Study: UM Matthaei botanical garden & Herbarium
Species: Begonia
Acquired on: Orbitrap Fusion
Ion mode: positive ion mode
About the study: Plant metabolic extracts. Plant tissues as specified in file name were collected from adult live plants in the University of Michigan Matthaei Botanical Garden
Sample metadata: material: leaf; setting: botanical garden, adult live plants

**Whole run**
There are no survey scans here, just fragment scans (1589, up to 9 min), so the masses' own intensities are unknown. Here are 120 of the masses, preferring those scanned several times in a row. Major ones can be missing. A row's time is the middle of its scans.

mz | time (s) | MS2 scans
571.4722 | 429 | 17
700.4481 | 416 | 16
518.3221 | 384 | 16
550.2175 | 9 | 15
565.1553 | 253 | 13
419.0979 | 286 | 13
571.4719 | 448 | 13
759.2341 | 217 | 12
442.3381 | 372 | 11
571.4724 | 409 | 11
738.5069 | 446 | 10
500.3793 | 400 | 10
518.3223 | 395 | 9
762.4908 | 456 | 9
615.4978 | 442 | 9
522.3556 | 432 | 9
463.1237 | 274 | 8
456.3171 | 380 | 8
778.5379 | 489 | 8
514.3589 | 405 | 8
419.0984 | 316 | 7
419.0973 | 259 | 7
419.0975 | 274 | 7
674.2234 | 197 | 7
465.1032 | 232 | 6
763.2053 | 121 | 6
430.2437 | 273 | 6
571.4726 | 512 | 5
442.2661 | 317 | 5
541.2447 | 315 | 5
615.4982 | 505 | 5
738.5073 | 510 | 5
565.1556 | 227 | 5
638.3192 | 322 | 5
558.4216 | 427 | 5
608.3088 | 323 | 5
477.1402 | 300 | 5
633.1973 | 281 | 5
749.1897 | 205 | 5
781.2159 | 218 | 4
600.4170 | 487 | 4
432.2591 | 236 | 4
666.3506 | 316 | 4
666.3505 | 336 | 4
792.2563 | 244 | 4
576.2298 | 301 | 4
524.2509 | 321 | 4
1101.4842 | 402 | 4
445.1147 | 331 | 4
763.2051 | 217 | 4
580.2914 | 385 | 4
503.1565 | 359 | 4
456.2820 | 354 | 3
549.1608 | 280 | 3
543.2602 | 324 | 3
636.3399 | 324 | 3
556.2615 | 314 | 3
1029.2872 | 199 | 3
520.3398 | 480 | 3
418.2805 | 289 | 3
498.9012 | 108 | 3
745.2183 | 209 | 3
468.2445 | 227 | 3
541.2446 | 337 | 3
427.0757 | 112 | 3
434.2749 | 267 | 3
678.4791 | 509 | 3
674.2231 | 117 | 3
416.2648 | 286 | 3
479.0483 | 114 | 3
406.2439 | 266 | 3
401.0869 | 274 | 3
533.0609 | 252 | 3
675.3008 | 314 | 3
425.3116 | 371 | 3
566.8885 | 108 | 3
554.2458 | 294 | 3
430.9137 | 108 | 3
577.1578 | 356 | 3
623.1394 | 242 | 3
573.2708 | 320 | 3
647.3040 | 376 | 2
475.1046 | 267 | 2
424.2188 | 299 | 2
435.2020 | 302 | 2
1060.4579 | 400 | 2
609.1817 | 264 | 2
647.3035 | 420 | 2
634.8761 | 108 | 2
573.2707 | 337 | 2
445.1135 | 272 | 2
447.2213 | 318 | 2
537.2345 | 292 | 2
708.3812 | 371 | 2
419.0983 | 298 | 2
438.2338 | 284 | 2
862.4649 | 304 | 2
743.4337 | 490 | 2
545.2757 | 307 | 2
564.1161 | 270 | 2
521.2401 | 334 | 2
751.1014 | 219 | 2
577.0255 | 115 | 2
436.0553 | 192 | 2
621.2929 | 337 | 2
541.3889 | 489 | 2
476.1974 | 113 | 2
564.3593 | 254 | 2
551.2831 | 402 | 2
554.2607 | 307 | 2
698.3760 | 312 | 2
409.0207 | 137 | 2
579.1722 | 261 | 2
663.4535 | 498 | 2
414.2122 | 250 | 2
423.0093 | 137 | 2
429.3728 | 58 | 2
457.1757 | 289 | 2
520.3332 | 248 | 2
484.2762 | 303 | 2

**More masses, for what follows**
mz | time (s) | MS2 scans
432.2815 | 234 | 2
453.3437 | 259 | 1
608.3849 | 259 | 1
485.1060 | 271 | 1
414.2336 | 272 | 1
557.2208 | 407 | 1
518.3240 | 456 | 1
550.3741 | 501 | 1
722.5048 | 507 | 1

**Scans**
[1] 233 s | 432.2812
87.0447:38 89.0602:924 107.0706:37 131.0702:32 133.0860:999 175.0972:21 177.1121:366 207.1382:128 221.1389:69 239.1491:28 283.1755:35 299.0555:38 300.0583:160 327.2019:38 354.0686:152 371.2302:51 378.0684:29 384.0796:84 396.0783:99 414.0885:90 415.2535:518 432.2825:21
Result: Likely Nonaethylene glycol, OCCOCCOCCOCCOCCOCCOCCOCCOCCO (C18H38O10, [M+NH4]+). Estimated probability 0.85. Likely class: Organooxygen compounds.
Structure candidates for C18H38O10 [M+NH4]+, most likely first: 0.85 Nonaethylene glycol, OCCOCCOCCOCCOCCOCCOCCOCCOCCO; 0.15 something else

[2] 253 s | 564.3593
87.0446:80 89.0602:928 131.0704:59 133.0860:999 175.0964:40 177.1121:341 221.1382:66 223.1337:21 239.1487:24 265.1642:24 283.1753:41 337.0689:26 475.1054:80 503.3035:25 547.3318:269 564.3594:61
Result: C24H50O13, seen as [M+NH4]+. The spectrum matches dodecaethylene glycol, OCCOCCOCCOCCOCCOCCOCCOCCOCCOCCOCCOCCO (MSI level 2). Class: Organic oxygen compounds / Organooxygen compounds.

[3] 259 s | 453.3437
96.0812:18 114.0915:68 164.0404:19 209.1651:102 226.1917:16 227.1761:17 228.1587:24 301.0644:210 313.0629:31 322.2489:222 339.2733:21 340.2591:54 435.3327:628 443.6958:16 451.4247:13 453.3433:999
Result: Neutral losses: H2O to 435.3327. [M+H]+ of C24H44N4O4; best candidate, uncertain: O=C1CCCCCNC(=O)CCCCCNC(=O)CCCCCNC(=O)CCCCCN1. Estimated probability 0.62.
Structure candidates for C24H44N4O4 [M+H]+, most likely first: 0.62 O=C1CCCCCNC(=O)CCCCCNC(=O)CCCCCNC(=O)CCCCCN1; 0.38 something else

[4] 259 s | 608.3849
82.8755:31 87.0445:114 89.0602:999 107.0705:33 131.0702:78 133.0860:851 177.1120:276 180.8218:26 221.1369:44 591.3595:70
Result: Tentative: HO-PEG13-OH (C26H54O14, [M+NH4]+), OCCOCCOCCOCCOCCOCCOCCOCCOCCOCCOCCOCCOCCO, or a close isomer.

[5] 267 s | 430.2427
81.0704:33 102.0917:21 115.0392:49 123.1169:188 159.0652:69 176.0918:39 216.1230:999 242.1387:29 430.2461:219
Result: Likely COC(=O)CCC(=O)OCCN1C(C)(C)CC(OC(=O)CCC(=O)OC)CC1(C)C (C21H35NO8, [M+H]+). Estimated probability 0.77. Likely class: Carboxylic acids and derivatives.
Structure candidates for C21H35NO8 [M+H]+, most likely first: 0.77 COC(=O)CCC(=O)OCCN1C(C)(C)CC(OC(=O)CCC(=O)OC)CC1(C)C; 0.23 something else

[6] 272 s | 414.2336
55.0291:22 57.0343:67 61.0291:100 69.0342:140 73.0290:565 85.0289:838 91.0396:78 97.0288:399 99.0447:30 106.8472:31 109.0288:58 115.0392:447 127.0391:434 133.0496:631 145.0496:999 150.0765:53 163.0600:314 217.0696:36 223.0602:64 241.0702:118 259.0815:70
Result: Tentatively hexyl 6-O-pentopyranosylhexopyranoside, CCCCCCOC1OC(COC2OCC(O)C(O)C2O)C(O)C(O)C1O or a related isomer (C17H32O10, [M+NH4]+). Estimated probability 0.53. Likely class: Fatty Acyls.
Structure candidates for C17H32O10 [M+NH4]+, most likely first: 0.42 hexyl 6-O-pentopyranosylhexopyranoside, CCCCCCOC1OC(COC2OCC(O)C(O)C2O)C(O)C(O)C1O; 0.09 1-Hexanol arabinosylglucoside, CCCCCCOC1OC(COC2OC(CO)C(O)C2O)C(O)C(O)C1O; 0.49 something else

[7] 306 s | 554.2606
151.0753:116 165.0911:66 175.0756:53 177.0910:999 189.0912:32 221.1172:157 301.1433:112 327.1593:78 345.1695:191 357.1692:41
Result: Tentatively COc1ccc(C2Oc3c(OC)cc(CCCO)cc3C2COC2OC(CO)C(O)C(O)C2O)cc1OC or a related isomer (C27H36O11, [M+NH4]+). Estimated probability 0.51.

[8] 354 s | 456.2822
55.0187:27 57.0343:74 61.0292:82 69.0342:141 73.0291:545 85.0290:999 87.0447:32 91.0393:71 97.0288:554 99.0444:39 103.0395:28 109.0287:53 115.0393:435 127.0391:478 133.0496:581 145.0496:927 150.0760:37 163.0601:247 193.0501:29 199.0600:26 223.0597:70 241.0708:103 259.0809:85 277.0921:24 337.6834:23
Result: Tentatively CCCCCCCCOC1OC(COC2OC(C)C(O)C(O)C2O)C(O)C(O)C1O or a related isomer (C20H38O10, [M+NH4]+). Estimated probability 0.52. Likely class: Fatty Acyls.

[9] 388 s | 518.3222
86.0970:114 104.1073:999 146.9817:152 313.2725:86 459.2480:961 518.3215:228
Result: [M+Na]+ of LPC 16:0, C24H50NO7P; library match, given at the level the spectrum supports. Compound class: lysophosphatidylcholine.

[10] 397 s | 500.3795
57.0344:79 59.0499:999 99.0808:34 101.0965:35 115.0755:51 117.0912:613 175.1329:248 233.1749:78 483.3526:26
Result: Likely PPG (8), CC(O)COC(C)COC(C)COC(C)COC(C)COC(C)COC(C)COC(C)CO (C24H50O9, [M+NH4]+). Estimated probability 0.72. Likely class: Organooxygen compounds.
Structure candidates for C24H50O9 [M+NH4]+, most likely first: 0.72 PPG (8), CC(O)COC(C)COC(C)COC(C)COC(C)COC(C)COC(C)COC(C)CO; 0.06 CC(O)COC(C)COC(C)COC(C)COCC(C)OCC(C)OCC(C)OCC(C)O; 0.22 something else

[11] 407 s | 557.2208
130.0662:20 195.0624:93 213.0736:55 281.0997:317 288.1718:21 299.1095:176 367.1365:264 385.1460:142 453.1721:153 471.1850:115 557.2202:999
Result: Likely CC(O)CC(=O)OC(C)CC(=O)OC(C)CC(=O)OC(C)CC(=O)OC(C)CC(=O)OC(C)CC(=O)O (C24H38O13, [M+Na]+). Estimated probability 0.79. Likely class: Carboxylic acids and derivatives.
Structure candidates for C24H38O13 [M+Na]+, most likely first: 0.79 CC(O)CC(=O)OC(C)CC(=O)OC(C)CC(=O)OC(C)CC(=O)OC(C)CC(=O)OC(C)CC(=O)O; 0.21 something else

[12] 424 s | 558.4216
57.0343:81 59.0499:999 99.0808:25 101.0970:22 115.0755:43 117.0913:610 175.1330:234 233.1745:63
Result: [M+NH4]+ of C27H56O10: PPG (9), CC(O)COC(C)COC(C)COC(C)COC(C)COC(C)COC(C)COC(C)COC(C)CO. Estimated probability 0.97. Likely class: Organooxygen compounds.
Structure candidates for C27H56O10 [M+NH4]+, most likely first: 0.97 PPG (9), CC(O)COC(C)COC(C)COC(C)COC(C)COC(C)COC(C)COC(C)COC(C)CO; 0.03 something else

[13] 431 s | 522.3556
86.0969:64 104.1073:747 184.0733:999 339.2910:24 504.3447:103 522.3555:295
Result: Lipid: LPC 18:1 (C26H52NO7P, [M+H]+).

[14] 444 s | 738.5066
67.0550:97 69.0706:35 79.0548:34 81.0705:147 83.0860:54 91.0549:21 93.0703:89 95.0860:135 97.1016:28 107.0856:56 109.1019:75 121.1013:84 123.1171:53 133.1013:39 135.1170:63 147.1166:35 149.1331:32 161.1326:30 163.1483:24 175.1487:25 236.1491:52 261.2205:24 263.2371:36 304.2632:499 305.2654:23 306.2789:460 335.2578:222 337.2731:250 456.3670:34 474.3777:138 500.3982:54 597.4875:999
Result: PE 36:5, C41H72NO8P, [M+H]+; phosphatidylethanolamine by its class-specific fragments.

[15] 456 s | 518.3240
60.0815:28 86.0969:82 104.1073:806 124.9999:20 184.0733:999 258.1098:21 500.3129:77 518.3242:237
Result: Lipid: LPC 18:3 (C26H48NO7P, [M+H]+). Double-bond position and branching are not determined.

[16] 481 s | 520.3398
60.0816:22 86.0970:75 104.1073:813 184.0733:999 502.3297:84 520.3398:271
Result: Level 3: LPC 18:2 | C26H50NO7P | [M+H]+.

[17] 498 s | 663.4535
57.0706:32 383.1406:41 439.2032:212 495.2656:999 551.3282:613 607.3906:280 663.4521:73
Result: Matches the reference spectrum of Tris(2,4-di-tert-butylphenyl)phosphate. Formula C42H63O4P, ion [M+H]+, structure c1(OP(=O)(Oc2ccc(C(C)(C)C)cc2C(C)(C)C)Oc2ccc(C(C)(C)C)cc2C(C)(C)C)ccc(C(C)(C)C)cc1C(C)(C)C. Compound class: Organic acids and derivatives / Organic phosphoric acids and derivatives.

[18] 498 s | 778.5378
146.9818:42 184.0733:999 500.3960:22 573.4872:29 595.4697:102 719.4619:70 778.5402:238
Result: [M+H]+ of PC 36:6, C44H76NO8P. Estimated probability 0.98.

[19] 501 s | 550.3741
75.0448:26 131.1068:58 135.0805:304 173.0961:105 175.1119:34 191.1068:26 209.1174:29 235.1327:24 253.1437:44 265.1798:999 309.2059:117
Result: [M+NH4]+ of C31H48O7; best candidate, uncertain: CCCCOCCOCC(O)COc1ccc(C(C)(C)c2ccc(OCC(O)COCCCC)cc2)cc1. Estimated probability 0.65. Likely class: Benzene and substituted derivatives.
Structure candidates for C31H48O7 [M+NH4]+, most likely first: 0.65 CCCCOCCOCC(O)COc1ccc(C(C)(C)c2ccc(OCC(O)COCCCC)cc2)cc1; 0.03 CC(C)COCCOCC(O)COc1ccc(C(C)(C)c2ccc(OCC(O)COCC(C)C)cc2)cc1 (in silico); 0.32 something else

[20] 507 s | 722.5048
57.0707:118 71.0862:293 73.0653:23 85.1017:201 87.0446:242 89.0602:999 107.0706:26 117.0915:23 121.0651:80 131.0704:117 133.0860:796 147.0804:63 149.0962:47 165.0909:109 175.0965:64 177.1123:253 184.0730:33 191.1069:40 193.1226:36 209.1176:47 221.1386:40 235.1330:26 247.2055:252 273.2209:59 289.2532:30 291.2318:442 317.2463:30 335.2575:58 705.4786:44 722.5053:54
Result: Tentatively CCCCCCCCCc1ccc(OCCOCCOCCOCCOCCOCCOCCOCCOCCOCCOCCO)cc1 or a related isomer (C37H68O12, [M+NH4]+). Estimated probability 0.53. Likely class: Phenol ethers.
Structure candidates for C37H68O12 [M+NH4]+, most likely first: 0.37 CCCCCCCCCc1ccc(OCCOCCOCCOCCOCCOCCOCCOCCOCCOCCOCCO)cc1; 0.11 CCCCCCC(C)(C)c1ccc(OCCOCCOCCOCCOCCOCCOCCOCCOCCOCCOCCO)cc1; 0.06 CCC(C)CCC(CC)c1ccc(OCCOCCOCCOCCOCCOCCOCCOCCOCCOCCOCCO)cc1; 0.46 something else

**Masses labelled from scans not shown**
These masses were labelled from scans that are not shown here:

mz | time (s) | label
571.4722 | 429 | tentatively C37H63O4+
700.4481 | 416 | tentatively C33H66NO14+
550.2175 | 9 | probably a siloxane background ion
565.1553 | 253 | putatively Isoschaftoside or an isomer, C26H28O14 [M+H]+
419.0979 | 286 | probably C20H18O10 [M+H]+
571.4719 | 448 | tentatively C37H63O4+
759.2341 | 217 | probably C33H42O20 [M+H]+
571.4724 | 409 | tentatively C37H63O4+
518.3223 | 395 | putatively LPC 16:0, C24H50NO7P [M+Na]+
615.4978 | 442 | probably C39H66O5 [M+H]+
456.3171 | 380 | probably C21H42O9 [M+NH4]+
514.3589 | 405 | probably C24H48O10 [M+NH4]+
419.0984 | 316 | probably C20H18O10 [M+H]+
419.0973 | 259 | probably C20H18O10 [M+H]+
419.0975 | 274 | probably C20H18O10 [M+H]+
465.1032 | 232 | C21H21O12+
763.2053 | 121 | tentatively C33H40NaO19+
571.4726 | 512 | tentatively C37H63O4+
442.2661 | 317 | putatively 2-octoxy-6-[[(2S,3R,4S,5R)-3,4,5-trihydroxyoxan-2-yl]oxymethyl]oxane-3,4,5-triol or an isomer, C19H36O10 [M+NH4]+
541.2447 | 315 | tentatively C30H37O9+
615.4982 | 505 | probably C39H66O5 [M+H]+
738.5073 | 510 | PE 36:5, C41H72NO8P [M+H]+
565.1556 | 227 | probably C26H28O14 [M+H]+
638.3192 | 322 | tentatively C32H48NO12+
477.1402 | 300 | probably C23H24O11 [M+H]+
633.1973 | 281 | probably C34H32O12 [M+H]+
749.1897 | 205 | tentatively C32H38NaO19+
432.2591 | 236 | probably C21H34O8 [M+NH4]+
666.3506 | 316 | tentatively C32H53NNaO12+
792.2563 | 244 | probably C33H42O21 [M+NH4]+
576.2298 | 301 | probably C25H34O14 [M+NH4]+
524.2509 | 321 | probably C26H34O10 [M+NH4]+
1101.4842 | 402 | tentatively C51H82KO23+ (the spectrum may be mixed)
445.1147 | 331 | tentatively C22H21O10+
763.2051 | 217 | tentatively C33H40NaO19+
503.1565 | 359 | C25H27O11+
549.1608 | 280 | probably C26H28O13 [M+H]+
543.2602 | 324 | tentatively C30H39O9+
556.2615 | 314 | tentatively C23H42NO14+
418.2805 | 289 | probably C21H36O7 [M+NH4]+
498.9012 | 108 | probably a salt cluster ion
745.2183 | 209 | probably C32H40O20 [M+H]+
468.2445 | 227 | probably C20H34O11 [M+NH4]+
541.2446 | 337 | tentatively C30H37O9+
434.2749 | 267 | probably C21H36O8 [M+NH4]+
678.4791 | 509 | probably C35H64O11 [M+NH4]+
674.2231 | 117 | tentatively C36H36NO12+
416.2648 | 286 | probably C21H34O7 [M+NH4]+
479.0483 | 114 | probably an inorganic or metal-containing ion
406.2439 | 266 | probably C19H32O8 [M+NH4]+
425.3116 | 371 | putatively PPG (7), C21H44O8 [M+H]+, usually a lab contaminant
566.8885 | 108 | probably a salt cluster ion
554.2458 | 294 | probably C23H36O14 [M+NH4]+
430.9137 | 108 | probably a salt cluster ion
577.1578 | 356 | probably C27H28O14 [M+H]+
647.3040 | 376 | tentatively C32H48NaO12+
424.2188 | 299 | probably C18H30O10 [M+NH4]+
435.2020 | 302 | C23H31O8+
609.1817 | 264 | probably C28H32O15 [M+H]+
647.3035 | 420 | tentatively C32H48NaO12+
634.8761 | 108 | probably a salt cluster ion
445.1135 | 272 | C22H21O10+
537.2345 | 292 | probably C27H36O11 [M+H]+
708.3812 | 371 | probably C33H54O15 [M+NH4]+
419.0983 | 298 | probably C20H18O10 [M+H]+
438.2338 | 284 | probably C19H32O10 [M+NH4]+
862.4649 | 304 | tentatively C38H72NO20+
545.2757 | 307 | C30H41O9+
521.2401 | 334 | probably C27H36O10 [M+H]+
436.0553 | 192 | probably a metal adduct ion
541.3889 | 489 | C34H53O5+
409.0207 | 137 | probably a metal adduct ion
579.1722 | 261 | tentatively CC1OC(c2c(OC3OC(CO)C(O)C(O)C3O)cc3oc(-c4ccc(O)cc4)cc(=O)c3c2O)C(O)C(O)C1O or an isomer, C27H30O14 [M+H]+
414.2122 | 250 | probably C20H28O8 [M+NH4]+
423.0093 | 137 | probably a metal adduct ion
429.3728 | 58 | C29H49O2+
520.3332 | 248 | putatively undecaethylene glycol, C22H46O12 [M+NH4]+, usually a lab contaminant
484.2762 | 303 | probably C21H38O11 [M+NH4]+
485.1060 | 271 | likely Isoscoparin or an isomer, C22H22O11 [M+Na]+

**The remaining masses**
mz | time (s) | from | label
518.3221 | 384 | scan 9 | putatively LPC 16:0, C24H50NO7P [M+Na]+
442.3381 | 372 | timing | probably [M+NH4]+ of the molecule that gives 425.3116 (putatively PPG (7)), usually a lab contaminant
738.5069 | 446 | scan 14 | PE 36:5, C41H72NO8P [M+H]+
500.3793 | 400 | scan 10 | likely PPG (8), C24H50O9 [M+NH4]+, usually a lab contaminant
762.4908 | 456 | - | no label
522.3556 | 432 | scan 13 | LPC 18:1, C26H52NO7P [M+H]+
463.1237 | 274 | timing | probably [M+H]+ of the molecule that gives 485.1060 (likely Isoscoparin or an isomer)
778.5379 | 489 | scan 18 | PC 36:6, C44H76NO8P [M+H]+
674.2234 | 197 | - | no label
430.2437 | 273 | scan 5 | likely COC(=O)CCC(=O)OCCN1C(C)(C)CC(OC(=O)CCC(=O)OC)CC1(C)C, C21H35NO8 [M+H]+, usually a lab contaminant
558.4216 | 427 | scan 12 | PPG (9), C27H56O10 [M+NH4]+, usually a lab contaminant
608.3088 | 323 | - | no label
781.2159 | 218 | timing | probably [M+Na]+ of the molecule that gives 759.2341 (C33H42O20)
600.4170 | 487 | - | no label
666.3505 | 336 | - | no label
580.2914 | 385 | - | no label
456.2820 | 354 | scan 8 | tentatively CCCCCCCCOC1OC(COC2OC(C)C(O)C(O)C2O)C(O)C(O)C1O or an isomer, C20H38O10 [M+NH4]+
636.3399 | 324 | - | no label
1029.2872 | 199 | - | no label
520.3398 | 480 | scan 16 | LPC 18:2, C26H50NO7P [M+H]+
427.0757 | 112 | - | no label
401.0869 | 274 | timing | probably [M+H-H2O]+ of the molecule that gives 419.0975 (C20H18O10)
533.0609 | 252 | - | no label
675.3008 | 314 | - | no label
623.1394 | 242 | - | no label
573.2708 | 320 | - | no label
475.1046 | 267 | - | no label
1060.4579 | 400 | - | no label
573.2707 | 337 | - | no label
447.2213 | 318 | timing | probably [M+Na]+ of the molecule that gives 442.2661 (C19H36O10)
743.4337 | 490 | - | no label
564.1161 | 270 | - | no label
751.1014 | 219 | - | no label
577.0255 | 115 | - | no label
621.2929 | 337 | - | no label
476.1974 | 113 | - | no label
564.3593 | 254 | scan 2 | putatively dodecaethylene glycol, C24H50O13 [M+NH4]+, usually a lab contaminant
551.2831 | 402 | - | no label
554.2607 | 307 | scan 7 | tentatively COc1ccc(C2Oc3c(OC)cc(CCCO)cc3C2COC2OC(CO)C(O)C(O)C2O)cc1OC or an isomer, C27H36O11 [M+NH4]+
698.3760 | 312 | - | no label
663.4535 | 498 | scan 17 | putatively Tris(2,4-di-tert-butylphenyl)phosphate, C42H63O4P [M+H]+, usually a lab contaminant
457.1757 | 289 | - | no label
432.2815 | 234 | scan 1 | likely Nonaethylene glycol, C18H38O10 [M+NH4]+, usually a lab contaminant
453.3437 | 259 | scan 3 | tentatively O=C1CCCCCNC(=O)CCCCCNC(=O)CCCCCNC(=O)CCCCCN1, C24H44N4O4 [M+H]+, usually a lab contaminant
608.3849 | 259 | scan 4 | tentatively HO-PEG13-OH or an isomer, C26H54O14 [M+NH4]+, usually a lab contaminant
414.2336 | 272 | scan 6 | tentatively hexyl 6-O-pentopyranosylhexopyranoside or an isomer, C17H32O10 [M+NH4]+
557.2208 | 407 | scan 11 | likely CC(O)CC(=O)OC(C)CC(=O)OC(C)CC(=O)OC(C)CC(=O)OC(C)CC(=O)OC(C)CC(=O)O, C24H38O13 [M+Na]+, usually a lab contaminant
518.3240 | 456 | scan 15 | LPC 18:3, C26H48NO7P [M+H]+
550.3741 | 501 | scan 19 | tentatively CCCCOCCOCC(O)COc1ccc(C(C)(C)c2ccc(OCC(O)COCCCC)cc2)cc1, C31H48O7 [M+NH4]+, usually a lab contaminant
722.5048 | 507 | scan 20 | tentatively CCCCCCCCCc1ccc(OCCOCCOCCOCCOCCOCCOCCOCCOCCOCCOCCO)cc1 or an isomer, C37H68O12 [M+NH4]+, usually a lab contaminant

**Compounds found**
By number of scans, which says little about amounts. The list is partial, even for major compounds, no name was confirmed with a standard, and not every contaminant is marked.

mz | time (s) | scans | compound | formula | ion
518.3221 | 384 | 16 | putatively LPC 16:0 | C24H50NO7P | [M+Na]+
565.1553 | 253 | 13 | putatively Isoschaftoside or an isomer | C26H28O14 | [M+H]+
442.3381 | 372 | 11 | putatively PPG (7), usually a lab contaminant | C21H44O8 | probably [M+NH4]+
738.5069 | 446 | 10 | PE 36:5 | C41H72NO8P | [M+H]+
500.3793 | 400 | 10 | likely PPG (8), usually a lab contaminant | C24H50O9 | [M+NH4]+
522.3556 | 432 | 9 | LPC 18:1 | C26H52NO7P | [M+H]+
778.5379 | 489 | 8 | PC 36:6 | C44H76NO8P | [M+H]+
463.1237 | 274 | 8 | likely Isoscoparin or an isomer | C22H22O11 | probably [M+H]+
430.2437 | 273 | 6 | likely COC(=O)CCC(=O)OCCN1C(C)(C)CC(OC(=O)CCC(=O)OC)CC1(C)C, usually a lab contaminant | C21H35NO8 | [M+H]+
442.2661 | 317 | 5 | putatively 2-octoxy-6-[[(2S,3R,4S,5R)-3,4,5-trihydroxyoxan-2-yl]oxymethyl]oxane-3,4,5-triol or an isomer | C19H36O10 | [M+NH4]+
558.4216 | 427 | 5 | PPG (9), usually a lab contaminant | C27H56O10 | [M+NH4]+
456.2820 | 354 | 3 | tentatively CCCCCCCCOC1OC(COC2OC(C)C(O)C(O)C2O)C(O)C(O)C1O or an isomer | C20H38O10 | [M+NH4]+
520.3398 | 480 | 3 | LPC 18:2 | C26H50NO7P | [M+H]+
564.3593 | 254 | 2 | putatively dodecaethylene glycol, usually a lab contaminant | C24H50O13 | [M+NH4]+
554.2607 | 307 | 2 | tentatively COc1ccc(C2Oc3c(OC)cc(CCCO)cc3C2COC2OC(CO)C(O)C(O)C2O)cc1OC or an isomer | C27H36O11 | [M+NH4]+
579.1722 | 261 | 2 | tentatively CC1OC(c2c(OC3OC(CO)C(O)C(O)C3O)cc3oc(-c4ccc(O)cc4)cc(=O)c3c2O)C(O)C(O)C1O or an isomer | C27H30O14 | [M+H]+
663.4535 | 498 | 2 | putatively Tris(2,4-di-tert-butylphenyl)phosphate, usually a lab contaminant | C42H63O4P | [M+H]+
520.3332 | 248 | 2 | putatively undecaethylene glycol, usually a lab contaminant | C22H46O12 | [M+NH4]+
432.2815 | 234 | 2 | likely Nonaethylene glycol, usually a lab contaminant | C18H38O10 | [M+NH4]+
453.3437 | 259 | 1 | tentatively O=C1CCCCCNC(=O)CCCCCNC(=O)CCCCCNC(=O)CCCCCN1, usually a lab contaminant | C24H44N4O4 | [M+H]+
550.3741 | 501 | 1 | tentatively CCCCOCCOCC(O)COc1ccc(C(C)(C)c2ccc(OCC(O)COCCCC)cc2)cc1, usually a lab contaminant | C31H48O7 | [M+NH4]+
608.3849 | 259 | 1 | tentatively HO-PEG13-OH or an isomer, usually a lab contaminant | C26H54O14 | [M+NH4]+
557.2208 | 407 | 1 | likely CC(O)CC(=O)OC(C)CC(=O)OC(C)CC(=O)OC(C)CC(=O)OC(C)CC(=O)OC(C)CC(=O)O, usually a lab contaminant | C24H38O13 | [M+Na]+
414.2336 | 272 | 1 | tentatively hexyl 6-O-pentopyranosylhexopyranoside or an isomer | C17H32O10 | [M+NH4]+
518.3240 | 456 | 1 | LPC 18:3 | C26H48NO7P | [M+H]+
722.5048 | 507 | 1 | tentatively CCCCCCCCCc1ccc(OCCOCCOCCOCCOCCOCCOCCOCCOCCOCCOCCO)cc1 or an isomer, usually a lab contaminant | C37H68O12 | [M+NH4]+